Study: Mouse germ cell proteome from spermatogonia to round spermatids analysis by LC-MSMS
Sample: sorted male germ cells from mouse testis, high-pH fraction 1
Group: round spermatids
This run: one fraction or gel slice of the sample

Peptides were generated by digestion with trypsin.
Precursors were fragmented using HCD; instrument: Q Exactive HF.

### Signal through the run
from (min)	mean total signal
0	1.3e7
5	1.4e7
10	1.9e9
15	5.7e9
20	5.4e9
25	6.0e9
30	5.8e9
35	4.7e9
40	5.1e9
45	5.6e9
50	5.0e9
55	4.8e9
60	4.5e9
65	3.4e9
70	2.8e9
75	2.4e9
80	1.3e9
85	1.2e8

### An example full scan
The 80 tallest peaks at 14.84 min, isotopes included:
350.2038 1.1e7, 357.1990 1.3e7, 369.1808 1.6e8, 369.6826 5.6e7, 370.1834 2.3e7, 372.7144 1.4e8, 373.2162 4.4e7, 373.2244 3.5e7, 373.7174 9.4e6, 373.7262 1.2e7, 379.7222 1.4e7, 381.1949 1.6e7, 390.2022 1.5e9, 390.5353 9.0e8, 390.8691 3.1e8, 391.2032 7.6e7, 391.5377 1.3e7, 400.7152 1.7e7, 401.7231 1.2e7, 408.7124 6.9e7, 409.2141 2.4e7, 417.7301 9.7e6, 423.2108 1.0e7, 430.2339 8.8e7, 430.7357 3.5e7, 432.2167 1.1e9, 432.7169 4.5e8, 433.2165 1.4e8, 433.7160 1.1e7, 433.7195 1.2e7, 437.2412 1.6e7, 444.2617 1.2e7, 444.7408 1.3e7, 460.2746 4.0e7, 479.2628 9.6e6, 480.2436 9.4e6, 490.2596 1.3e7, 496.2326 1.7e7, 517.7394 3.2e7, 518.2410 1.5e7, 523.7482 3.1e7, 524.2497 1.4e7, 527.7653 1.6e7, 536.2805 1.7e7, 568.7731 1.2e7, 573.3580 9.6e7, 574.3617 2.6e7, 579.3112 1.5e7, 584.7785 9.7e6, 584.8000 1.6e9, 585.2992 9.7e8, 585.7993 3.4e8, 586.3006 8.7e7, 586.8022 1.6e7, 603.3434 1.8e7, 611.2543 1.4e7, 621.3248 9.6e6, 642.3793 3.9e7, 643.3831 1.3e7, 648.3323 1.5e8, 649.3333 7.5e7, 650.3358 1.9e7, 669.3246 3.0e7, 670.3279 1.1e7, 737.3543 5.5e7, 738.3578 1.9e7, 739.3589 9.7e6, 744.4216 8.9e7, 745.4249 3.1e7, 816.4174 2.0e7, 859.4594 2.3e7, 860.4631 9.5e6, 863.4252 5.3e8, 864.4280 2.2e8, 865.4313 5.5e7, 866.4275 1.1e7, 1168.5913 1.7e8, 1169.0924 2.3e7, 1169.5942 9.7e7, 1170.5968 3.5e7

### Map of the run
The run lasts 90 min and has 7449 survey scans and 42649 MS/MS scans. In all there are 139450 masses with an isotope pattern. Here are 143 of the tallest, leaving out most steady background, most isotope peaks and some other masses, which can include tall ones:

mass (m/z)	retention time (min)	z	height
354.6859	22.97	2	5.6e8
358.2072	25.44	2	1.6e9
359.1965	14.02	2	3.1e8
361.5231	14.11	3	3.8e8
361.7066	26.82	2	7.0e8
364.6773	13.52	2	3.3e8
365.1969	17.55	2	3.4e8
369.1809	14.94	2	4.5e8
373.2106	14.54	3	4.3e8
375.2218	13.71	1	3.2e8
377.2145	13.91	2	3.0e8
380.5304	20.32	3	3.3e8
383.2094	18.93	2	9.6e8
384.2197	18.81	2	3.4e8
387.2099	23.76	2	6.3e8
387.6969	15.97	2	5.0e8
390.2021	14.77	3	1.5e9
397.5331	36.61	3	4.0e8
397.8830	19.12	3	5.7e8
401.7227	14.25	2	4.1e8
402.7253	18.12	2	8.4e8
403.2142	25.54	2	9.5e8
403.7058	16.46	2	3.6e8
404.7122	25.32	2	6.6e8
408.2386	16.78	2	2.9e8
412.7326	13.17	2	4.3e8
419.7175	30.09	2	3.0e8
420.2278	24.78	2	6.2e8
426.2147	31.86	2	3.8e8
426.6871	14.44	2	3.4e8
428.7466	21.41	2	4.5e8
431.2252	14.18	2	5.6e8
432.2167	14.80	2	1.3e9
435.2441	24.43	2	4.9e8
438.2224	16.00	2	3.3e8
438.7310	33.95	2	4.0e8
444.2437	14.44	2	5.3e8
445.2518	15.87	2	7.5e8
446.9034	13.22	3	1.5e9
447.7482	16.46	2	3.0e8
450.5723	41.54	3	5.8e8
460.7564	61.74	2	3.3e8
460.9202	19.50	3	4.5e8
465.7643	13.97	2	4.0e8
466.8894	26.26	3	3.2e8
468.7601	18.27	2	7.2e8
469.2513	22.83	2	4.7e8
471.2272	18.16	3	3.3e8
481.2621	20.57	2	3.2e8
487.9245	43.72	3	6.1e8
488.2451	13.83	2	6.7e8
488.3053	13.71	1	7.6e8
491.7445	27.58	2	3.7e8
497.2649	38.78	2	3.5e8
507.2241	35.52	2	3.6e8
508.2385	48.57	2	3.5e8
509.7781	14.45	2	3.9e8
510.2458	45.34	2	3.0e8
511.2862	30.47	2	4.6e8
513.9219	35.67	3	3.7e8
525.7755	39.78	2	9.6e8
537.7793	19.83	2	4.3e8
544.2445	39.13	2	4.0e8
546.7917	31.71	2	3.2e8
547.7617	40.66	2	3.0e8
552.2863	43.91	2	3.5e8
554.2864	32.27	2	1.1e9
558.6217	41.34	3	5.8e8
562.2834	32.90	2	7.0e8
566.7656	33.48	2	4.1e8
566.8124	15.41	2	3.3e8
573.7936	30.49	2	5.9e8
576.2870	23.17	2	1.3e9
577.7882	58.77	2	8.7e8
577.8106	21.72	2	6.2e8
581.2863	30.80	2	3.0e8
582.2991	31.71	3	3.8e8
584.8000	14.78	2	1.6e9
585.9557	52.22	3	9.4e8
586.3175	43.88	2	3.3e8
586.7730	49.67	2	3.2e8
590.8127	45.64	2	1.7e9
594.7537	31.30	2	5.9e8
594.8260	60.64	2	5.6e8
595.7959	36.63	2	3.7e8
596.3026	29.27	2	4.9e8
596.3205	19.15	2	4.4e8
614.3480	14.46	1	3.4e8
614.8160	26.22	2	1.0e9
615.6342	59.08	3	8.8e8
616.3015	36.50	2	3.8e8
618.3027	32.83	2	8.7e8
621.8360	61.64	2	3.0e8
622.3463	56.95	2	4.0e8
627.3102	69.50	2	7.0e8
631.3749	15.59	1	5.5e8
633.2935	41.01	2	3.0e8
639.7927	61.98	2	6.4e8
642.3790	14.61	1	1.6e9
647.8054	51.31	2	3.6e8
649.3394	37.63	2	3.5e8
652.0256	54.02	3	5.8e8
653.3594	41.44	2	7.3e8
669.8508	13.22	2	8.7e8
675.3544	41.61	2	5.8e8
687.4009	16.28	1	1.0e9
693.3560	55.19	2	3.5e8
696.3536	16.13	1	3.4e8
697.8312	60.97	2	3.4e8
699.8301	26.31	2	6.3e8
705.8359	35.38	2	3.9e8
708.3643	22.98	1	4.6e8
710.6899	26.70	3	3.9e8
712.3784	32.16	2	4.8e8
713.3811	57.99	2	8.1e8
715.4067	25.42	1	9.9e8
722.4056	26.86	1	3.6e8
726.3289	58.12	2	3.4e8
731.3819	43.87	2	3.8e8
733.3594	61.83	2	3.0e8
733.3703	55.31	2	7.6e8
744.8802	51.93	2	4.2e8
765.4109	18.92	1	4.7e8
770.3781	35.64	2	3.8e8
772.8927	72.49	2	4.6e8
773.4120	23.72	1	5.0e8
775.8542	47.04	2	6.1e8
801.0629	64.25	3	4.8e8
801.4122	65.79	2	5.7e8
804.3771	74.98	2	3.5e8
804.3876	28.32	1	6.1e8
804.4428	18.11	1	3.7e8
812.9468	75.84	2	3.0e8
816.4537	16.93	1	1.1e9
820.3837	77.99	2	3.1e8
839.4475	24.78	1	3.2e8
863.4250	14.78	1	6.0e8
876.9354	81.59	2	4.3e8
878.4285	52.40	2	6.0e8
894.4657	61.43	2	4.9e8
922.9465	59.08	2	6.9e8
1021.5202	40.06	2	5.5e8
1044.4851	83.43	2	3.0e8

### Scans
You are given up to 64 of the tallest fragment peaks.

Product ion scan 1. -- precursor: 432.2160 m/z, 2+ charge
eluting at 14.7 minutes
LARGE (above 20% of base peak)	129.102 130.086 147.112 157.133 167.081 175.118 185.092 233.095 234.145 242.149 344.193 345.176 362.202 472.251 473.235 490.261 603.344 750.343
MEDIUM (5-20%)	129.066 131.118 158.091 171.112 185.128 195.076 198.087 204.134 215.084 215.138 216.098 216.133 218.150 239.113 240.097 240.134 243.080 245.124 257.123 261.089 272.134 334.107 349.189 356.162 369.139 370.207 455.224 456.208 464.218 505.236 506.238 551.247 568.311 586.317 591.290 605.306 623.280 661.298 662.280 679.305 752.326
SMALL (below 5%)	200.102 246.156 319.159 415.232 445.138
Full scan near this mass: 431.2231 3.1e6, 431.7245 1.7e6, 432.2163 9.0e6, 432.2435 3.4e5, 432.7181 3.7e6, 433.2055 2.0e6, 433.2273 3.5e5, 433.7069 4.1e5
Interpreted peaks:
  129.102 y1-H2O
  147.112 y1
  157.133 a2
  750.343 y7
  130.086 y1-NH3
  551.247 y5
  662.280 y6-NH3
  349.189 y3
  679.305 y6
  218.150 y2
  185.128 b2
  661.298 y6-H2O
  464.218 y4
Putative peptide: LAQSDMAK
P(correct): 0.99

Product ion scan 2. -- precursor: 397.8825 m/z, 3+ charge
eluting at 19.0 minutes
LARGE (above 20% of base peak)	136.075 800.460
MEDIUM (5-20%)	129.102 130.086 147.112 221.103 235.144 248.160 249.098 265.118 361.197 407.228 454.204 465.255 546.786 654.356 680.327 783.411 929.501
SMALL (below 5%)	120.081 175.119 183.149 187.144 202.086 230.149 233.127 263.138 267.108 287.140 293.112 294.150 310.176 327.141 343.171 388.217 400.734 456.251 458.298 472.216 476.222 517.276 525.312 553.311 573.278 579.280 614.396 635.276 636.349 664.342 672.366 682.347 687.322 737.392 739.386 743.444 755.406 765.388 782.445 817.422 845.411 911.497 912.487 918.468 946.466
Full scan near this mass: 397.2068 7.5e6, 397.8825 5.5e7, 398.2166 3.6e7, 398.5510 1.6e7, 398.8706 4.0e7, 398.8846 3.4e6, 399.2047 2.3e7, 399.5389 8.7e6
Interpreted peaks:
  136.075 imm. Y
  800.460 y7
  265.118 internal-YE-CO
  235.144 a2
  129.102 y1-H2O
  130.086 y1-NH3
  929.501 y8
  147.112 y1
  248.160 y2
  546.786 y9 2+
  465.255 y8 2+
  456.251 y8-H2O 2+
  400.734 y7 2+
  343.171 internal-GER
  293.112 internal-YE
  458.298 y4
  472.216 internal-EGER
  230.149 y2-H2O
  911.497 y8-H2O
  614.396 y5
  782.445 y7-H2O
  743.444 y6
  263.138 b2
Putative peptide: VYEGERPLTK
P(correct): 0.99

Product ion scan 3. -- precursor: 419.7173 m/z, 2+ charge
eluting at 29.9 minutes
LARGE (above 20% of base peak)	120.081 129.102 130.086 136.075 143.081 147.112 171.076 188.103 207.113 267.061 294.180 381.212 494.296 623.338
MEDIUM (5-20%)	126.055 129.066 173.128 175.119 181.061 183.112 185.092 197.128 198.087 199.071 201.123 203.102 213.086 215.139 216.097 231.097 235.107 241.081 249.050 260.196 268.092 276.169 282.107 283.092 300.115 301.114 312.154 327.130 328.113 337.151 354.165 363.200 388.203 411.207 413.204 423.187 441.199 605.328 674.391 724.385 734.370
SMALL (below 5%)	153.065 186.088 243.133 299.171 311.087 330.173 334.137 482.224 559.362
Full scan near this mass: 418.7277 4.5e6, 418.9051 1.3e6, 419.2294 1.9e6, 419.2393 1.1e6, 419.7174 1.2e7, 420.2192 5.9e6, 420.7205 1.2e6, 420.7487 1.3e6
Interpreted peaks:
  381.212 y3
  147.112 y1
  129.102 y1-H2O
  494.296 y4
  294.180 y2
  130.086 y1-NH3
  120.081 imm. F
  623.338 y5
  188.103 a2
  207.113 internal-SF-CO
  605.328 y5-H2O
  213.086 internal-TE-H2O
  216.097 b2
  201.123 internal-IS
  724.385 y6
  231.097 internal-TE
  203.102 internal-TE-CO
  199.071 b2-NH3
  183.112 internal-IS-H2O
  276.169 y2-H2O
  215.139 internal-EI-CO
  328.113 b3-NH3
  327.130 b3-H2O
  235.107 internal-SF
  198.087 b2-H2O
  173.128 internal-IS-CO
  363.200 y3-H2O
  411.207 precursor-NH3 2+
  441.199 b4-NH3
  243.133 internal-EI
Putative peptide: NTEISFK
P(correct): 0.99

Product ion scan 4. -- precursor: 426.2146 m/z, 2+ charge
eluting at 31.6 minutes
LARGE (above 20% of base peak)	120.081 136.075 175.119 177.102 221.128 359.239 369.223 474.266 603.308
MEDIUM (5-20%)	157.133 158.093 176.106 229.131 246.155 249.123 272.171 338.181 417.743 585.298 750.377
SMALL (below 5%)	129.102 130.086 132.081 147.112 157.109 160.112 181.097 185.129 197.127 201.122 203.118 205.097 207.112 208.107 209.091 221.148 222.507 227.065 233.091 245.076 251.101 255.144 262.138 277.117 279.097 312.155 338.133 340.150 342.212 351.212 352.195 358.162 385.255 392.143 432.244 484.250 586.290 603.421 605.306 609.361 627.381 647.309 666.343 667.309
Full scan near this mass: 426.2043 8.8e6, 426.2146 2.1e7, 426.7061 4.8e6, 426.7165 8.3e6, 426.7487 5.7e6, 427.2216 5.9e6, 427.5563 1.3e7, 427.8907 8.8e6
Interpreted peaks:
  221.128 a2
  120.081 imm. F
  603.308 y5
  175.119 y1
  359.239 y3
  474.266 y4
  157.133 internal-IA-CO
  249.123 b2
  750.377 y6
  158.093 y1-NH3
  585.298 y5-H2O
  246.155 y2
  229.131 y2-NH3
  245.076 internal-ED
  185.129 internal-IA
  342.212 y3-NH3
  358.162 internal-EDI
  392.143 internal-FED
  277.117 internal-FE
  340.150 internal-EDI-H2O
  227.065 internal-ED-H2O
  157.109 y1-H2O
Putative peptide: TFEDIAR
P(correct): 0.99

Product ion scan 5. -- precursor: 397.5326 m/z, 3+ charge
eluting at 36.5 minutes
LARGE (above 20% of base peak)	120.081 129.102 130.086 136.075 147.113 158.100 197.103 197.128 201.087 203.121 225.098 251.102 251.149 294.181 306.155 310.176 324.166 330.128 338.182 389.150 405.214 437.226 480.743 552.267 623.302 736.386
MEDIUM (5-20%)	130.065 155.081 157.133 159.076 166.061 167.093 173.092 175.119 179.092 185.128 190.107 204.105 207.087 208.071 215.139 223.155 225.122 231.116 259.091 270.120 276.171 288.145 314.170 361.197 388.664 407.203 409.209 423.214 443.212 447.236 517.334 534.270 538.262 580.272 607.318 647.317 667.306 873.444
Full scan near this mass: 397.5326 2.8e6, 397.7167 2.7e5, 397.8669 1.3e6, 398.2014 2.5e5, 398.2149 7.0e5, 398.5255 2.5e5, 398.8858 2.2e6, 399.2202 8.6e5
Interpreted peaks:
  120.081 imm. F
  129.102 y1-H2O
  147.113 y1
  225.098 internal-SH
  294.181 y2
  130.086 y1-NH3
  623.302 y5
  736.386 y6
  203.121 a2
  437.226 y7 2+
  324.166 internal-VSH
  338.182 internal-SHL
  251.149 internal-HL
  480.743 y8 2+
  306.155 internal-VSH-H2O
  201.087 internal-AE
  330.128 internal-AEE
  197.103 internal-SH-CO
  405.214 y3-H2O
  552.267 y4
  223.155 internal-HL-CO
  259.091 internal-EE
  185.128 internal-LA
  276.171 y2-H2O
  443.212 internal-LAEE
  231.116 b2
  207.087 internal-SH-H2O
  173.092 internal-AE-CO
  873.444 y7
  314.170 internal-LAE
  157.133 internal-LA-CO
Putative peptide: MVSHLAEEFK
P(correct): 0.99

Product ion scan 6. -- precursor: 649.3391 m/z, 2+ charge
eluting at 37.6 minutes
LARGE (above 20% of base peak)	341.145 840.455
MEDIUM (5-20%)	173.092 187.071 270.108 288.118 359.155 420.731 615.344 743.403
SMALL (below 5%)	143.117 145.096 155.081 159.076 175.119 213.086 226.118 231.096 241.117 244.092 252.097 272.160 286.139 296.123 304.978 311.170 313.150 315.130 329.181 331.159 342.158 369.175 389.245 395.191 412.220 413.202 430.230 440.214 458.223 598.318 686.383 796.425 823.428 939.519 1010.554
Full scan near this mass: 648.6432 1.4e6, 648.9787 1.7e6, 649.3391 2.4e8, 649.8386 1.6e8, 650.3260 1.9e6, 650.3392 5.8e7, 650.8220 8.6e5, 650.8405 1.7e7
Interpreted peaks:
  840.455 y8
  341.145 b4-H2O
  270.108 b3-H2O
  288.118 b3
  359.155 b4
  187.071 b2
  173.092 internal-TA
  615.344 y5
  420.731 y8 2+
  743.403 y7
  939.519 y9
  823.428 y8-NH3
  175.119 y1
  155.081 internal-PG
  430.230 a5
  458.223 b5
  412.220 y8-NH3 2+
  213.086 internal-ET-H2O
  159.076 a2
  331.159 a4
  440.214 b5-H2O
  226.118 internal-PGA
  145.096 internal-TA-CO
  389.245 y3
  272.160 internal-TAV
  686.383 y6
  1010.554 y10
  598.318 y5-NH3
  231.096 internal-ET
Putative peptide: GETAVPGAPETLR
P(correct): 0.99

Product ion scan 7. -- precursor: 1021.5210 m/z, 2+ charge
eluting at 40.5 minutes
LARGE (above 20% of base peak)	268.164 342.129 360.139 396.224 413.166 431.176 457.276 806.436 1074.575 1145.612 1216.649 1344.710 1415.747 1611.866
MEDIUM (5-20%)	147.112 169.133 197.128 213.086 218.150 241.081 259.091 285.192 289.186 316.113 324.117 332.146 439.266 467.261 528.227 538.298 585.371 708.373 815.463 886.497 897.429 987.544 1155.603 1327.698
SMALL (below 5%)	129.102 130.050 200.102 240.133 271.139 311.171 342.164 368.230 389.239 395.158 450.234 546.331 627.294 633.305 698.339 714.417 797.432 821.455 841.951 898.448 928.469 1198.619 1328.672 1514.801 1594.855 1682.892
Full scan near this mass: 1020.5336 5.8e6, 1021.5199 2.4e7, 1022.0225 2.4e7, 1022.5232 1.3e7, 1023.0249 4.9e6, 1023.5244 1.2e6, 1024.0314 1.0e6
Interpreted peaks:
  342.129 b3-H2O
  413.166 b4-H2O
  1611.866 y17
  457.276 y5
  431.176 b4
  806.436 y17 2+
  1216.649 y13
  360.139 b3
  396.224 internal-PVAQ
  1145.612 y12
  1415.747 y15
  1074.575 y11
  268.164 internal-APV
  1344.710 y14
  467.261 internal-PVAQA
  169.133 internal-PV-CO
  241.081 b2-H2O
  585.371 y6
  197.128 internal-PV
  886.497 y9
  538.298 internal-PVAQAA
  987.544 y10
  815.463 y8
  259.091 b2
  708.373 y15 2+
  528.227 b5
  897.429 b9
  218.150 y2
  332.146 a3
  147.112 y1
  289.186 y3
  714.417 y7
  1514.801 y16
  240.133 internal-PAA
  627.294 b6
  129.102 y1-H2O
  698.339 b7
  841.951 y18 2+
  200.102 internal-AQ
  797.432 y17-H2O 2+
  271.139 internal-AQA
  1682.892 y18
  130.050 b1
  368.230 internal-KPAA
  311.171 internal-PAAA
Putative peptide: (ac)-SETAPVAQAASTATEKPAAAK
P(correct): 0.99

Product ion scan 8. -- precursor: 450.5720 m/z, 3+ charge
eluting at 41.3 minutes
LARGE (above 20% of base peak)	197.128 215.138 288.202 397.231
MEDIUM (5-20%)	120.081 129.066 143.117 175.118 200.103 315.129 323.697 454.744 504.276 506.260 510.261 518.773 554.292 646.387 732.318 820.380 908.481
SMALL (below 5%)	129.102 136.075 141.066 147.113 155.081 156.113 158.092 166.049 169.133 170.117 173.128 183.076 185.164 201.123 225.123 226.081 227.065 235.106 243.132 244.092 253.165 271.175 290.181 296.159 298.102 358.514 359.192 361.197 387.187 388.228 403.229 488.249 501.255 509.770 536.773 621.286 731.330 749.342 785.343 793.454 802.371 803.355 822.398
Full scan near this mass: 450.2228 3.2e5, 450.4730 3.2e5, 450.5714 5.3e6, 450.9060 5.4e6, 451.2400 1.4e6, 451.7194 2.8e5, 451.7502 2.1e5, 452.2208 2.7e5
Interpreted peaks:
  288.202 y2
  397.231 y6 2+
  215.138 a2
  175.118 y1
  554.292 y9 2+
  506.260 internal-DFK(me)T
  504.276 y4
  510.261 y8-NH3 2+
  908.481 y7
  120.081 imm. F
  200.103 internal-AQ
  454.744 y7 2+
  315.129 internal-AQD
  646.387 y5
  518.773 y8 2+
  323.697 y5 2+
  271.175 y2-NH3
  793.454 y6
  158.092 y1-NH3
  244.092 internal-QD
  225.123 b2-H2O
  359.192 internal-K(me)TD
  403.229 y3
  509.770 y8-H2O 2+
  296.159 b3-H2O
  243.132 b2
  388.228 y6-H2O 2+
Putative peptide: EIAQDFK(me)TDLR
P(correct): 0.90

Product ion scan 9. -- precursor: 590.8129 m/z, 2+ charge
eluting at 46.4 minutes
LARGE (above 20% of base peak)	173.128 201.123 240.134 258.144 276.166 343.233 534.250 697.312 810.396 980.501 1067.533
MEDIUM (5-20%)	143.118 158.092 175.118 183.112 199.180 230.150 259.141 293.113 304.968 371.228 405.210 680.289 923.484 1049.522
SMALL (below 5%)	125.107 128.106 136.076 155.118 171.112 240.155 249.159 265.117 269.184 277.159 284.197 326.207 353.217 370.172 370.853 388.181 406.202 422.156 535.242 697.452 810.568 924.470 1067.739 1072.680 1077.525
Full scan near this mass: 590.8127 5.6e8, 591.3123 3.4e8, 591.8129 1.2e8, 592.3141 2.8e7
Interpreted peaks:
  697.312 y5
  1067.533 y9
  810.396 y6
  980.501 y8
  258.144 b3
  240.134 b3-H2O
  343.233 a4
  276.166 y2
  173.128 a2
  201.123 b2
  534.250 y4
  371.228 b4
  175.118 y1
  405.210 y3
  923.484 y7
  183.112 b2-H2O
  143.118 internal-GL-CO
  259.141 y2-NH3
  230.150 a3
  680.289 y5-NH3
  158.092 y1-NH3
  293.113 internal-YE
  1049.522 y9-H2O
  136.076 imm. Y
  388.181 y3-NH3
  265.117 internal-YE-CO
  284.197 internal-GLI
  171.112 internal-GL
  353.217 b4-H2O
  422.156 internal-YEE
Putative peptide: ISGLIYEETR
P(correct): 0.99

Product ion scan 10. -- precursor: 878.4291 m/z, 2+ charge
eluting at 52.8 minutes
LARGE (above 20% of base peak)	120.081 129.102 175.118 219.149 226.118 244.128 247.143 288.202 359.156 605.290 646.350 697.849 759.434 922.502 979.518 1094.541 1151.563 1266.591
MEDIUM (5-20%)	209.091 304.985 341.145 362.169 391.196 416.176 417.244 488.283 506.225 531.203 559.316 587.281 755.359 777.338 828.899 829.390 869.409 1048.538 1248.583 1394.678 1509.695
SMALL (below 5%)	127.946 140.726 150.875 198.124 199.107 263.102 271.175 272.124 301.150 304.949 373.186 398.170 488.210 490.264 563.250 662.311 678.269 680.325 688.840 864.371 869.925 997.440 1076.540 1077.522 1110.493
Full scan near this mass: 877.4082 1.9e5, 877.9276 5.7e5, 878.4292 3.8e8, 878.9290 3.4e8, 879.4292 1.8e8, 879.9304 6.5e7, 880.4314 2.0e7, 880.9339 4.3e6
Interpreted peaks:
  979.518 y9
  1151.563 y11
  1266.591 y12
  244.128 internal-DK
  288.202 y2
  646.350 y6
  120.081 imm. F
  219.149 a2
  1094.541 y10
  605.290 b5
  175.118 y1
  759.434 y7
  247.143 b2
  922.502 y8
  359.156 internal-DKD
  697.849 y13 2+
  755.359 y14 2+
  362.169 b3
  1509.695 y14
  1394.678 y13
  777.338 b7
  506.225 internal-FDKD
  587.281 b5-H2O
  559.316 y5
  391.196 internal-FDK
  828.899 y15 2+
  416.176 internal-DKDG
  488.283 y4
  1248.583 y12-H2O
  417.244 y3
  1076.540 y10-H2O
  271.175 y2-NH3
  869.925 precursor-NH3 2+
  263.102 internal-FD
  490.264 b4
  662.311 b6
  1077.522 y10-NH3
  301.150 internal-KDG
  1110.493 b10
  688.840 y13-H2O 2+
  272.124 internal-AAE
Putative peptide: VFDKDGN(deam)GYISAAELR
P(correct): 0.99

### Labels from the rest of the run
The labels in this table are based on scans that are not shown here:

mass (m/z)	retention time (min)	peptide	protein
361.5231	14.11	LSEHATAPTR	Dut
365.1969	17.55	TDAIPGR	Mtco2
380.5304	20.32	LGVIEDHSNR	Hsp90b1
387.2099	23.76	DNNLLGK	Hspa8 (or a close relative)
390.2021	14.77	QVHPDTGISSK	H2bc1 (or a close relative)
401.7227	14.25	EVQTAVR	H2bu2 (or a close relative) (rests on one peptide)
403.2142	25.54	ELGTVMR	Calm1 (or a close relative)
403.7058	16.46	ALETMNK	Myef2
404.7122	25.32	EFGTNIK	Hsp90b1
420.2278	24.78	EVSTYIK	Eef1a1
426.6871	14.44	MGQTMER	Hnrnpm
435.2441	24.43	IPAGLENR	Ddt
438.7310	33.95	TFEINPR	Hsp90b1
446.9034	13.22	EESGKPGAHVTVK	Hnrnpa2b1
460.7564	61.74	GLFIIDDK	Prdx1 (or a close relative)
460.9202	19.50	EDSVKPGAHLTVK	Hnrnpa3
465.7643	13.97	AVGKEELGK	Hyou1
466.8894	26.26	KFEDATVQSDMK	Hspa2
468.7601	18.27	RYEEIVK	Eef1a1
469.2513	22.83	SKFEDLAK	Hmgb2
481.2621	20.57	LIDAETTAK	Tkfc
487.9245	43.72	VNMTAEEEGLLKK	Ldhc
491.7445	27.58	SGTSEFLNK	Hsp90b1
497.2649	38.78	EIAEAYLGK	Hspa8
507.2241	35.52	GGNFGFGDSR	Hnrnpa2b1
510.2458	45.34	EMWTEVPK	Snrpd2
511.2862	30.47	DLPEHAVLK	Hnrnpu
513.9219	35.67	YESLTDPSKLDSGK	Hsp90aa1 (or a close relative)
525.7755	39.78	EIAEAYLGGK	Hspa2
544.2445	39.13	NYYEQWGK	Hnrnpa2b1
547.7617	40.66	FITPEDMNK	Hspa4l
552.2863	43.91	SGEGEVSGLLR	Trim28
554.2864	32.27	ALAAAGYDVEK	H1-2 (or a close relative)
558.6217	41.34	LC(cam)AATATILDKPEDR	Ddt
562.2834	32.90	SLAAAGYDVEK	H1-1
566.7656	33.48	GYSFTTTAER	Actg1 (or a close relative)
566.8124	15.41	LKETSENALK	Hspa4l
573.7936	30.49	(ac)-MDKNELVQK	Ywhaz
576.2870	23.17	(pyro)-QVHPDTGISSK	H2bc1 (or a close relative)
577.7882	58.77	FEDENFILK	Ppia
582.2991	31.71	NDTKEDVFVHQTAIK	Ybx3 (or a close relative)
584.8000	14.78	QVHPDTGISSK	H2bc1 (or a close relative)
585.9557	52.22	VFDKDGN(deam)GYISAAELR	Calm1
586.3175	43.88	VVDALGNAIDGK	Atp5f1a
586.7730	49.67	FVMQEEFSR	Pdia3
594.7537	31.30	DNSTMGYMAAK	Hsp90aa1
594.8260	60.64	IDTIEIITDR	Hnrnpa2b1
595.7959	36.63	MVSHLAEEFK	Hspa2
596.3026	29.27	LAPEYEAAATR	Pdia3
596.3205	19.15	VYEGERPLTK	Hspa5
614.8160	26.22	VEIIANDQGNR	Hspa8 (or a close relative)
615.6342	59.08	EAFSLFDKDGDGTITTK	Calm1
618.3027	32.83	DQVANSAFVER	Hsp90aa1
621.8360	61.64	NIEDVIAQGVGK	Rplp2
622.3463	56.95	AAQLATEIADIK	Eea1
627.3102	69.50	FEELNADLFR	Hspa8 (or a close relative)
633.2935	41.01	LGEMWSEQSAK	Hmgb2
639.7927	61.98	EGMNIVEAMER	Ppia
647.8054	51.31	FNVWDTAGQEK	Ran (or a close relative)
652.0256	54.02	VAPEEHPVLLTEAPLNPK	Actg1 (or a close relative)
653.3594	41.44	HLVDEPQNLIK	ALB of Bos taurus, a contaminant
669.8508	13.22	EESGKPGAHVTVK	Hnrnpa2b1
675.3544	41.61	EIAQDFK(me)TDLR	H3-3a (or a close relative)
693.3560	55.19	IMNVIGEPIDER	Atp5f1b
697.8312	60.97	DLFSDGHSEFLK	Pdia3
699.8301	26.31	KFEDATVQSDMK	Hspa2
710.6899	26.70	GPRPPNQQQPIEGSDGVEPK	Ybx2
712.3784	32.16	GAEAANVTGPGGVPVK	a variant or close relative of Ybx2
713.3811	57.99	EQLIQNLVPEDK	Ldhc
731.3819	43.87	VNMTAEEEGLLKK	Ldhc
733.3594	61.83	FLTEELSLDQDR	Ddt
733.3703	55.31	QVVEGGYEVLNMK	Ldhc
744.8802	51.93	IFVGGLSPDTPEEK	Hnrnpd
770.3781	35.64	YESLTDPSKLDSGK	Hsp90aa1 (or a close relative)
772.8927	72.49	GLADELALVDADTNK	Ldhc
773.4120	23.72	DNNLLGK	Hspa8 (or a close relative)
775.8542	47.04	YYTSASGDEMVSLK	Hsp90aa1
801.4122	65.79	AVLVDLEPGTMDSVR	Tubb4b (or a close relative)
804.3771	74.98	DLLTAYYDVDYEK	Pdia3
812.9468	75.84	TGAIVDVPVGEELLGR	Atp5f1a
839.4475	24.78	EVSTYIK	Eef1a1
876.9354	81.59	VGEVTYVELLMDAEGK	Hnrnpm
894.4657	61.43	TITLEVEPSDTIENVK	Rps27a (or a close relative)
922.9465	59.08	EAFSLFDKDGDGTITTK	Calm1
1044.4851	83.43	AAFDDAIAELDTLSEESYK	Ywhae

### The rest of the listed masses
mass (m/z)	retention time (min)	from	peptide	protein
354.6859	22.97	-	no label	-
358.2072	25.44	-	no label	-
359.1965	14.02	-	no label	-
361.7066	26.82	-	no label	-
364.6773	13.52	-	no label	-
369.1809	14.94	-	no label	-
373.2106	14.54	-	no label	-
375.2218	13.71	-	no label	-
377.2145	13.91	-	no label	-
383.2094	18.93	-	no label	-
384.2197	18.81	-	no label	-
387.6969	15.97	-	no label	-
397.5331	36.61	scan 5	MVSHLAEEFK	Hspa2
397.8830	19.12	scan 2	VYEGERPLTK	Hspa5
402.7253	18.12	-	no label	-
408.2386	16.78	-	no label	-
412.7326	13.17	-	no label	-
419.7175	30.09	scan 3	NTEISFK	Fabp9 (or a close relative)
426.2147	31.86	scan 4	TFEDIAR	Slc2a3
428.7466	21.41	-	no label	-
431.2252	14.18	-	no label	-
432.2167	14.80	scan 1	LAQSDMAK	Nup98
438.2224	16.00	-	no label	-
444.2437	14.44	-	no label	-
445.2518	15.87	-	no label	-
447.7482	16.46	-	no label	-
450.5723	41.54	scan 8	EIAQDFK(me)TDLR	H3-3a (or a close relative)
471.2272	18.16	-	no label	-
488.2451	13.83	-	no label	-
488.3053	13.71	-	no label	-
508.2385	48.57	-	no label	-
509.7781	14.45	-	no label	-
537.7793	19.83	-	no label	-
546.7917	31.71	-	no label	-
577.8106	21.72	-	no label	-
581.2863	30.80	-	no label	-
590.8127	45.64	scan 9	ISGLIYEETR	H4c1
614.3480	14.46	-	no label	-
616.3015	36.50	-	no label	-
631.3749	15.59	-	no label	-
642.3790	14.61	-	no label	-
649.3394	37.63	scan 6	GETAVPGAPETLR	Pgp
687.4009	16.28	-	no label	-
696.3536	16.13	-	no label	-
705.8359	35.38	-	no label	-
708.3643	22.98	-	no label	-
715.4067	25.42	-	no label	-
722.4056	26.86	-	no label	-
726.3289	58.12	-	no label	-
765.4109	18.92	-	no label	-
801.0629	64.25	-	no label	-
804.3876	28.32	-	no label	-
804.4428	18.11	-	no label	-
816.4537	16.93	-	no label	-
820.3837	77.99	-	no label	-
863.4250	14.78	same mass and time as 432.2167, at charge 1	LAQSDMAK	Nup98
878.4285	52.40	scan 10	VFDKDGN(deam)GYISAAELR	Calm1
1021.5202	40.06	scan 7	(ac)-SETAPVAQAASTATEKPAAAK	H1-1

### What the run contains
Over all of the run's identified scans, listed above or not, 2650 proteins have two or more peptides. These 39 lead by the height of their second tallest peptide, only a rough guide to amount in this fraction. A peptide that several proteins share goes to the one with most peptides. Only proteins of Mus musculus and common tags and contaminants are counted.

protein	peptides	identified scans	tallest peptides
Histone H2B type 1-A (H2bc1, P70696) (or a close relative)	6	129	2.4e9 1.6e9 1.7e8
Heat shock cognate 71 kDa protein (Hspa8, P63017)	19	77	1.2e9 1.0e9 7.0e8
Calmodulin-1 (Calm1, P0DP26)	12	111	9.5e8 9.4e8 9.4e8
Heat shock protein HSP 90-alpha (Hsp90aa1, P07901)	37	143	9.3e8 8.7e8 6.1e8
L-lactate dehydrogenase C chain (Ldhc, P00342)	13	73	8.1e8 7.6e8 6.1e8
Peptidyl-prolyl cis-trans isomerase A (Ppia, P17742)	12	48	8.7e8 6.4e8 2.9e8
Heat shock-related 70 kDa protein 2 (Hspa2, P17156)	19	78	9.6e8 6.3e8 4.0e8
Endoplasmic reticulum chaperone BiP (Hspa5, P20029)	28	78	6.5e8 6.2e8 6.1e8
Elongation factor 1-alpha 1 (Eef1a1, P10126)	9	20	7.2e8 6.2e8 5.0e7
Tubulin alpha-3 chain (Tuba3a, P05214)	15	45	1.3e9 6.0e8 4.3e8
Actin, cytoplasmic 2 (Actg1, P63260)	17	42	6.2e8 5.8e8 4.1e8
Endoplasmin (Hsp90b1, P08113)	26	79	6.6e8 5.6e8 4.0e8
Heterogeneous nuclear ribonucleoproteins A2/B1 (Hnrnpa2b1, O88569)	20	76	1.5e9 5.6e8 4.0e8
Histone H1.1 (H1-1, P43275)	6	28	7.0e8 5.5e8 3.6e7
Ubiquitin-ribosomal protein eS31 fusion protein (Rps27a, P62983)	6	24	6.3e8 4.9e8 1.1e8
D-dopachrome decarboxylase (Ddt, O35215)	3	12	5.8e8 4.9e8 3.0e8
Albumin (ALB, P02769, Bos taurus), a common contaminant	23	46	7.3e8 4.0e8 2.6e8
Y-box-binding protein 2 (Ybx2, Q9Z2C8)	11	29	4.8e8 3.9e8 9.8e7
Protein disulfide-isomerase A3 (Pdia3, P27773)	18	42	4.9e8 3.5e8 3.4e8
ATP synthase F(1) complex catalytic subunit beta, mitochondrial (Atp5f1b, P56480)	7	17	3.7e8 3.5e8 2.2e8
Heterogeneous nuclear ribonucleoprotein M (Hnrnpm, Q9D0E1)	17	34	4.3e8 3.4e8 2.4e8
Heat shock 70 kDa protein 4L (Hspa4l, P48722)	22	41	3.3e8 3.0e8 1.9e8
ATP synthase F(1) complex subunit alpha, mitochondrial (Atp5f1a, Q03265)	12	25	3.3e8 3.0e8 2.7e8
High mobility group protein B2 (Hmgb2, P30681)	12	20	4.7e8 3.0e8 8.4e7
Peroxiredoxin-1 (Prdx1, P35700)	3	8	3.3e8 2.8e8 1.4e8
Calreticulin (Calr, P14211)	16	40	2.7e8 2.7e8 1.2e8
PC4 and SFRS1-interacting protein (Psip1, Q99JF8)	15	35	3.8e8 2.7e8 2.5e8
GTP-binding nuclear protein Ran (Ran, P62827)	5	10	3.6e8 2.7e8 1.6e8
Heterogeneous nuclear ribonucleoprotein A3 (Hnrnpa3, Q8BG05)	10	25	4.5e8 2.6e8 2.4e8
Transcription intermediary factor 1-beta (Trim28, Q62318)	8	18	3.5e8 2.5e8 2.3e8
Hypoxia up-regulated protein 1 (Hyou1, Q9JKR6)	22	41	4.0e8 2.4e8 1.4e8
14-3-3 protein zeta/delta (Ywhaz, P63101)	10	28	5.9e8 2.4e8 2.3e8
Transitional endoplasmic reticulum ATPase (Vcp, Q01853)	24	46	2.3e8 2.3e8 2.2e8
14-3-3 protein epsilon (Ywhae, P62259)	14	36	3.0e8 2.3e8 2.0e8
Parkinson disease protein 7 homolog (Park7, Q99LX0)	5	12	2.3e8 2.3e8 7.3e7
Cofilin-1 (Cfl1, P18760)	6	11	2.6e8 2.2e8 1.2e8
Fatty acid-binding protein 9 (Fabp9, O08716)	5	9	3.0e8 2.2e8 4.6e7
Phospholipid hydroperoxide glutathione peroxidase GPX4 (Gpx4, O70325)	8	12	2.3e8 2.1e8 3.9e7
Heterogeneous nuclear ribonucleoprotein K (Hnrnpk, P61979)	4	11	2.5e8 2.1e8 5.0e7

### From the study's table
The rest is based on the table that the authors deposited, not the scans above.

## Protein changes from late diplotene spermatocytes to round spermatids in mouse testis (1 to 200 of 1600)

After late diplotene, spermatocytes complete two meiotic divisions to form haploid round spermatids. These then start building the acrosome and flagellum. Late diplotene spermatocytes and round spermatids were isolated from mouse testis and compared by label-free mass spectrometry.

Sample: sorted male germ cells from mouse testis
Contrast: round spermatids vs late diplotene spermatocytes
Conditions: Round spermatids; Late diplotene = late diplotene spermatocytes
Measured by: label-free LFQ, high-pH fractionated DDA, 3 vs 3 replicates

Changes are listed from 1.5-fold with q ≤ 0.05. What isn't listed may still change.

Of 6693 proteins compared, 1027 were higher and 573 lower in “Round spermatids” than in “Late diplotene”.

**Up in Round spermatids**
Cimip4 (Ciliary microtubule inner protein 4): 2000-fold, 3/3 agree; Irgc (Interferon-inducible GTPase 5): 1200-fold, 3/3 agree; Acrv1 (Acrosomal protein SP-10): 1000-fold, 3/3 agree; Sh3d21 (SH3 domain-containing protein 21): 540-fold, 3/3 agree; Arap2 (Arf-GAP with Rho-GAP domain, ANK repeat and PH domain-containing protein 2): 310-fold, 3/3 agree; Ropn1 (Ropporin-1): 310-fold, 3/3 agree; Nebl (Nebulette): 190-fold, 3/3 agree; Akap3 (A-kinase anchor protein 3): 140-fold, 3/3 agree; Tsks (Testis-specific serine kinase substrate): 140-fold, 3/3 agree; H3c2/H3c1 (Histone H3.2): 130-fold, 3/3 agree; Spaca1 (Sperm acrosome membrane-associated protein 1): 110-fold, 3/3 agree.
Mtnap1 (Mitochondrial nucleoid-associated protein 1): 100-fold, 3/3 agree; Cat (Catalase): 86-fold, 3/3 agree; Tekt5 (Tektin-5): 79-fold, 3/3 agree; Glul (Glutamine synthetase): 75-fold, 3/3 agree; Ak1 (Adenylate kinase isoenzyme 1): 68-fold, 3/3 agree; Nherf1 (Na(+)/H(+) exchange regulatory cofactor NHE-RF1): 62-fold, 3/3 agree; Pfn3 (Profilin-3): 61-fold, 3/3 agree; Dpysl3 (Dihydropyrimidinase-related protein 3): 61-fold, 3/3 agree; Enah (Protein enabled homolog): 58-fold, 3/3 agree; Phldb1 (Pleckstrin homology-like domain family B member 1): 58-fold, 2/2 agree; Tsga8 (Testis-specific gene A8 protein): 56-fold, 3/3 agree.
Calr3 (Calreticulin-3): 55-fold, 3/3 agree; Lrriq4 (Leucine-rich repeat and IQ domain-containing protein 4): 55-fold, 3/3 agree; Prss37 (Probable inactive serine protease 37): 53-fold, 3/3 agree; H2al1a (Histone H2A-like 1): 51-fold, 3/3 agree; Hk2 (Hexokinase-2): 45-fold, 3/3 agree; Spaca9 (Sperm acrosome-associated protein 9): 38-fold, 3/3 agree; Trim36 (E3 ubiquitin-protein ligase Trim36): 34-fold, 3/3 agree; H1-9 (Histone H1.9): 33-fold, 3/3 agree; H2ab1 (Histone H2A-Bbd type 1): 32-fold, 3/3 agree; Klhl10 (Kelch-like protein 10): 31-fold, 3/3 agree; Riox2 (Ribosomal oxygenase 2): 30-fold, 3/3 agree.
Fndc11 (Fibronectin type III domain-containing protein 11): 30-fold, 3/3 agree; Ment (Protein MENT): 30-fold, 3/3 agree; Tmem191 (Transmembrane protein 191): 30-fold, 3/3 agree; Prss46 (Serine protease 46): 29-fold, 3/3 agree; Spesp1 (Sperm equatorial segment protein 1): 26-fold, 3/3 agree; Akap4 (A-kinase anchor protein 4): 24-fold, 3/3 agree; Erich6 (Glutamate-rich protein 6): 24-fold, 3/3 agree; Saxo4 (Stabilizer of axonemal microtubules 4): 23-fold, 3/3 agree; Tnp2 (Nuclear transition protein 2): 23-fold, 3/3 agree; Spatc1l (Speriolin-like protein): 23-fold, 3/3 agree; Asb9 (Ankyrin repeat and SOCS box protein 9): 22-fold, 3/3 agree.
Tuba8 (Tubulin alpha-8 chain): 21-fold, 3/3 agree; Usp3 (Ubiquitin carboxyl-terminal hydrolase 3): 21-fold, 3/3 agree; Spata20 (Spermatogenesis-associated protein 20): 20-fold, 3/3 agree; Oxct2a/Oxct2b (Succinyl-CoA:3-ketoacid coenzyme A transferase 2A, mitochondrial): 20-fold, 3/3 agree; Tor1aip2 (Torsin-1A-interacting protein 2): 20-fold, 3/3 agree; Tasor2 (Protein TASOR 2): 19-fold, 3/3 agree; Ndufa4 (Cytochrome c oxidase subunit NDUFA4): 19-fold, 3/3 agree; Ppp6r2 (Serine/threonine-protein phosphatase 6 regulatory subunit 2): 19-fold, 3/3 agree; Rbbp7 (Histone-binding protein RBBP7): 17-fold, 3/3 agree; Wdfy3 (WD repeat and FYVE domain-containing protein 3): 17-fold, 2/2 agree; Ass1 (Argininosuccinate synthase): 15-fold, 3/3 agree.
Usp26 (Ubiquitin carboxyl-terminal hydrolase 26): 15-fold, 3/3 agree; Ttll9 (Probable tubulin polyglutamylase TTLL9): 15-fold, 3/3 agree; Cst13 (Cystatin-13): 14-fold, 3/3 agree; Pknox1 (Homeobox protein PKNOX1): 14-fold, 3/3 agree; Pdlim5 (PDZ and LIM domain protein 5): 13-fold, 3/3 agree; Emd (Emerin): 12-fold, 3/3 agree; Camk4 (Calcium/calmodulin-dependent protein kinase type IV): 12-fold, 3/3 agree; Tsr1 (Pre-rRNA-processing protein TSR1 homolog): 12-fold, 3/3 agree; Hspa1l (Heat shock 70 kDa protein 1-like): 12-fold, 3/3 agree; Zpbp (Zona pellucida-binding protein 1): 11-fold, 3/3 agree; Ppp2r2d (Serine/threonine-protein phosphatase 2A 55 kDa regulatory subunit B delta isoform): 11-fold, 3/3 agree.
Zcwpw1 (Zinc finger CW-type PWWP domain protein 1): 11-fold, 3/3 agree.

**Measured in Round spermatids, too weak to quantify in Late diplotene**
Spaca3 (Sperm acrosome membrane-associated protein 3): 3/3 replicates; Actl7a (Actin-like protein 7A): 3/3 replicates; Hipk4 (Homeodomain-interacting protein kinase 4): 3/3 replicates; Spag4 (Sperm-associated antigen 4 protein): 3/3 replicates; H1-7 (Testis-specific H1 histone): 3/3 replicates; Tulp2 (Tubby-related protein 2): 3/3 replicates; Tubb5 (Tubulin beta-5 chain): 3/3 replicates; Actrt2 (Actin-related protein T2): 3/3 replicates; Lyzl6 (Lysozyme-like protein 6): 3/3 replicates; Gatad1 (GATA zinc finger domain-containing protein 1): 3/3 replicates; Izumo1 (Izumo sperm-egg fusion protein 1): 3/3 replicates; Mex3d (RNA-binding protein MEX3D): 3/3 replicates; Tmem190 (Transmembrane protein 190): 3/3 replicates; Lpp (Lipoma-preferred partner homolog): 3/3 replicates; Kif17 (Kinesin-like protein KIF17): 3/3 replicates; Eqtn (Equatorin): 3/3 replicates; Sun3 (SUN domain-containing protein 3): 3/3 replicates; Allc (Probable inactive allantoicase): 3/3 replicates; Banf2 (Barrier-to-autointegration factor-like protein): 3/3 replicates; Gtsf1l (Gametocyte-specific factor 1-like): 3/3 replicates; Grcc10 (Protein C10): 3/3 replicates; Fam187b (Protein FAM187B): 3/3 replicates; Fam24a (Protein FAM24A): 3/3 replicates; Hmgb4 (High mobility group protein B4): 3/3 replicates; Bbx (HMG box transcription factor BBX): 3/3 replicates; Spaca5 (Sperm acrosome-associated protein 5): 3/3 replicates; Spata31f1d/Spata31f1c/Spata31f1b (Spermatogenesis-associated protein 31F1D): 3/3 replicates; Ace3 (Angiotensin-converting enzyme-like protein Ace3): 3/3 replicates.
Dusp13b (Dual specificity protein phosphatase 13B): 3/3 replicates; Lyzl4 (Lysozyme-like protein 4): 3/3 replicates; Garin3 (Golgi-associated RAB2B interactor protein 3): 3/3 replicates; Plbd1 (Phospholipase B-like 1): 3/3 replicates; Ccdc91 (Coiled-coil domain-containing protein 91): 3/3 replicates; Phf6 (PHD finger protein 6): 3/3 replicates; Q8BPC6 (Probable isocitrate dehydrogenase [NAD] gamma 2, mitochondrial): 3/3 replicates; Sort1 (Sortilin): 3/3 replicates; Wbp2nl (Postacrosomal sheath WW domain-binding protein): 3/3 replicates; Spam1 (Hyaluronidase PH-20): 3/3 replicates; Prm3 (Protamine-3): 3/3 replicates; Sppl2c (Signal peptide peptidase-like 2C): 3/3 replicates; Cnbd2 (Cyclic nucleotide-binding domain-containing protein 2): 3/3 replicates; Actrt3 (Actin-related protein T3): 3/3 replicates; Spata46 (Spermatogenesis-associated protein 46): 3/3 replicates; Lmbrd1 (Lysosomal cobalamin transport escort protein LMBD1): 3/3 replicates; Cdyl (Chromodomain Y-like protein): 3/3 replicates; Retreg3 (Reticulophagy regulator 3): 3/3 replicates; Tmco5b (Transmembrane and coiled-coil domain-containing protein 5B): 3/3 replicates; Ribc1 (RIB43A-like with coiled-coils protein 1): 3/3 replicates; Cavin1 (Caveolae-associated protein 1): 3/3 replicates; Cimap1a (Ciliary microtubule associated protein 1A): 3/3 replicates; Tmem248 (Transmembrane protein 248): 3/3 replicates; Deup1 (Deuterosome assembly protein 1): 3/3 replicates; Creb3l4 (Cyclic AMP-responsive element-binding protein 3-like protein 4): 3/3 replicates; Pdzk1ip1 (PDZK1-interacting protein 1): 3/3 replicates; Rfk (Riboflavin kinase): 3/3 replicates; Cypt1 (Cysteine-rich perinuclear theca protein 1): 3/3 replicates.
Zdhhc19 (Palmitoyltransferase ZDHHC19): 3/3 replicates; Spata19 (Spermatogenesis-associated protein 19, mitochondrial): 3/3 replicates; S100a10 (Protein S100-A10): 3/3 replicates; Actl9 (Actin-like protein 9): 3/3 replicates; Samd4a (Protein Smaug homolog 1): 3/3 replicates; Tmod2 (Tropomodulin-2): 3/3 replicates; Rab9a (Ras-related protein Rab-9A): 3/3 replicates; Spata31f3 (Protein SPATA31F3): 3/3 replicates; Hyal5 (Hyaluronidase-5): 3/3 replicates; Mapkapk5 (MAP kinase-activated protein kinase 5): 3/3 replicates; Ssty1 (Y-linked testis-specific protein 1): 3/3 replicates.

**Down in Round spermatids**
Esrp1 (Epithelial splicing regulatory protein 1): 270-fold, 2/2 agree; Esyt1 (Extended synaptotagmin-1): 21-fold, 3/3 agree; Ccna1 (Cyclin-A1): 18-fold, 3/3 agree; Mt1 (Metallothionein-1): 17-fold, 3/3 agree; Trim71 (E3 ubiquitin-protein ligase TRIM71): 15-fold, 2/2 agree; Mrpl55 (Large ribosomal subunit protein mL55): 12-fold, 3/3 agree; Rrp8 (Ribosomal RNA-processing protein 8): 11-fold, 3/3 agree; Aurkb (Aurora kinase B): 10-fold, 3/3 agree.
Itpr1 (Inositol 1,4,5-trisphosphate-gated calcium channel ITPR1): 10-fold, 2/2 agree; Kif19 (Kinesin-like protein KIF19): 9.5-fold, 3/3 agree; Anxa3 (Annexin A3): 9.2-fold, 3/3 agree; Pou5f2 (POU domain, class 5, transcription factor 2): 8.4-fold, 3/3 agree; Stil (SCL-interrupting locus protein homolog): 8.1-fold, 3/3 agree; Fbh1 (F-box DNA helicase 1): 7.8-fold, 3/3 agree; Prdm9 (Histone-lysine N-methyltransferase PRDM9): 7.3-fold, 3/3 agree; Map4k2 (Mitogen-activated protein kinase kinase kinase kinase 2): 6.1-fold, 2/2 agree.
Troap (Tastin): 5.8-fold, 3/3 agree; Ofd1 (Centriole and centriolar satellite protein OFD1): 5.7-fold, 3/3 agree; Gtf2ird1 (General transcription factor II-I repeat domain-containing protein 1): 5.4-fold, 3/3 agree; Zbtb18 (Zinc finger and BTB domain-containing protein 18): 5.4-fold, 3/3 agree; Rcn3 (Reticulocalbin-3): 5.2-fold, 2/2 agree; Nek2 (Serine/threonine-protein kinase Nek2): 5.1-fold, 3/3 agree; Cnn3 (Calponin-3): 5-fold, 3/3 agree; Polrmt (DNA-directed RNA polymerase, mitochondrial): 4.9-fold, 2/2 agree.
Nab2 (NGFI-A-binding protein 2): 4.7-fold, 3/3 agree; Mtres1 (Mitochondrial transcription rescue factor 1): 4.6-fold, 3/3 agree; Plk1 (Serine/threonine-protein kinase PLK1): 4.6-fold, 3/3 agree; Iqca1l (IQ and AAA domain-containing protein 1-like): 4.4-fold, 3/3 agree; C1galt1 (Glycoprotein-N-acetylgalactosamine 3-beta-galactosyltransferase 1): 4.4-fold, 3/3 agree; Gucy1a1 (Guanylate cyclase soluble subunit alpha-1): 4.3-fold, 3/3 agree; Stard4 (StAR-related lipid transfer protein 4): 4.3-fold, 3/3 agree; Sipa1l3 (Signal-induced proliferation-associated 1-like protein 3): 4.3-fold, 3/3 agree.
Higd2a (HIG1 domain family member 2A): 4.2-fold, 3/3 agree; Rbm38 (RNA-binding protein 38): 4.2-fold, 2/2 agree; Gpsm2 (G-protein-signaling modulator 2): 4.1-fold, 3/3 agree; Sgo2a (Shugoshin 2A): 4.1-fold, 3/3 agree; Kyat3 (Kynurenine--oxoglutarate transaminase 3): 4-fold, 2/2 agree; Eps8 (Epidermal growth factor receptor kinase substrate 8): 3.9-fold, 3/3 agree; Q9D9C7 (Uncharacterized protein C3orf62 homolog): 3.8-fold, 3/3 agree; Nudt14 (Uridine diphosphate glucose pyrophosphatase NUDT14): 3.8-fold, 3/3 agree.
Spg21 (Maspardin): 3.7-fold, 3/3 agree; Epm2aip1 (EPM2A-interacting protein 1): 3.6-fold, 3/3 agree; Ccnb1 (G2/mitotic-specific cyclin-B1): 3.6-fold, 3/3 agree; Tpx2 (Targeting protein for Xklp2): 3.6-fold, 3/3 agree; Mapk15 (Mitogen-activated protein kinase 15): 3.6-fold, 3/3 agree; Fam83d (Protein FAM83D): 3.5-fold, 3/3 agree; Cdca2 (Cell division cycle-associated protein 2): 3.5-fold, 3/3 agree; Ube2w (Ubiquitin-conjugating enzyme E2 W): 3.4-fold, 3/3 agree.
Cdc20 (Cell division cycle protein 20 homolog): 3.4-fold, 3/3 agree; Gmnn (Geminin): 3.4-fold, 3/3 agree; Topors (E3 ubiquitin-protein ligase Topors): 3.4-fold, 3/3 agree; Mt2 (Metallothionein-2): 3.3-fold, 3/3 agree; Padi3 (Protein-arginine deiminase type-3): 3.3-fold, 3/3 agree; Slc25a21 (Mitochondrial 2-oxodicarboxylate carrier): 3.3-fold, 3/3 agree; Pbxip1 (Pre-B-cell leukemia transcription factor-interacting protein 1): 3.3-fold, 3/3 agree; Espl1 (Separin): 3.2-fold, 3/3 agree.
Cdc42ep3 (Cdc42 effector protein 3): 3.2-fold, 3/3 agree; Ndc80 (Kinetochore protein NDC80 homolog): 3.2-fold, 3/3 agree; Mpc1 (Mitochondrial pyruvate carrier 1): 3.2-fold, 3/3 agree; Mterf3 (Transcription termination factor 3, mitochondrial): 3.2-fold, 3/3 agree; Nusap1 (Nucleolar and spindle-associated protein 1): 3.1-fold, 3/3 agree; Cox6a1 (Cytochrome c oxidase subunit 6A1, mitochondrial): 3.1-fold, 3/3 agree; Hyls1 (Centriolar and ciliogenesis-associated protein HYLS1): 3.1-fold, 3/3 agree; Incenp (Inner centromere protein): 3.1-fold, 3/3 agree.
Polg2 (DNA polymerase subunit gamma-2): 3.1-fold, 3/3 agree; Hps5 (BLOC-2 complex member HPS5): 3.1-fold, 2/2 agree.

Acrosomal and sperm-surface proteins rise strongly in round spermatids or are detected only there, including SP-10 (ACRV1), SPACA1, SPACA3, IZUMO1 and ACTL7A. The testis-specific kinase TSSK1B and a spermatid linker histone (H1-7) follow the same pattern. Cell-division regulators of the meiotic divisions fall, among them Aurora B, PLK1, NEK2, cyclin A1 and the kinetochore protein SPC24.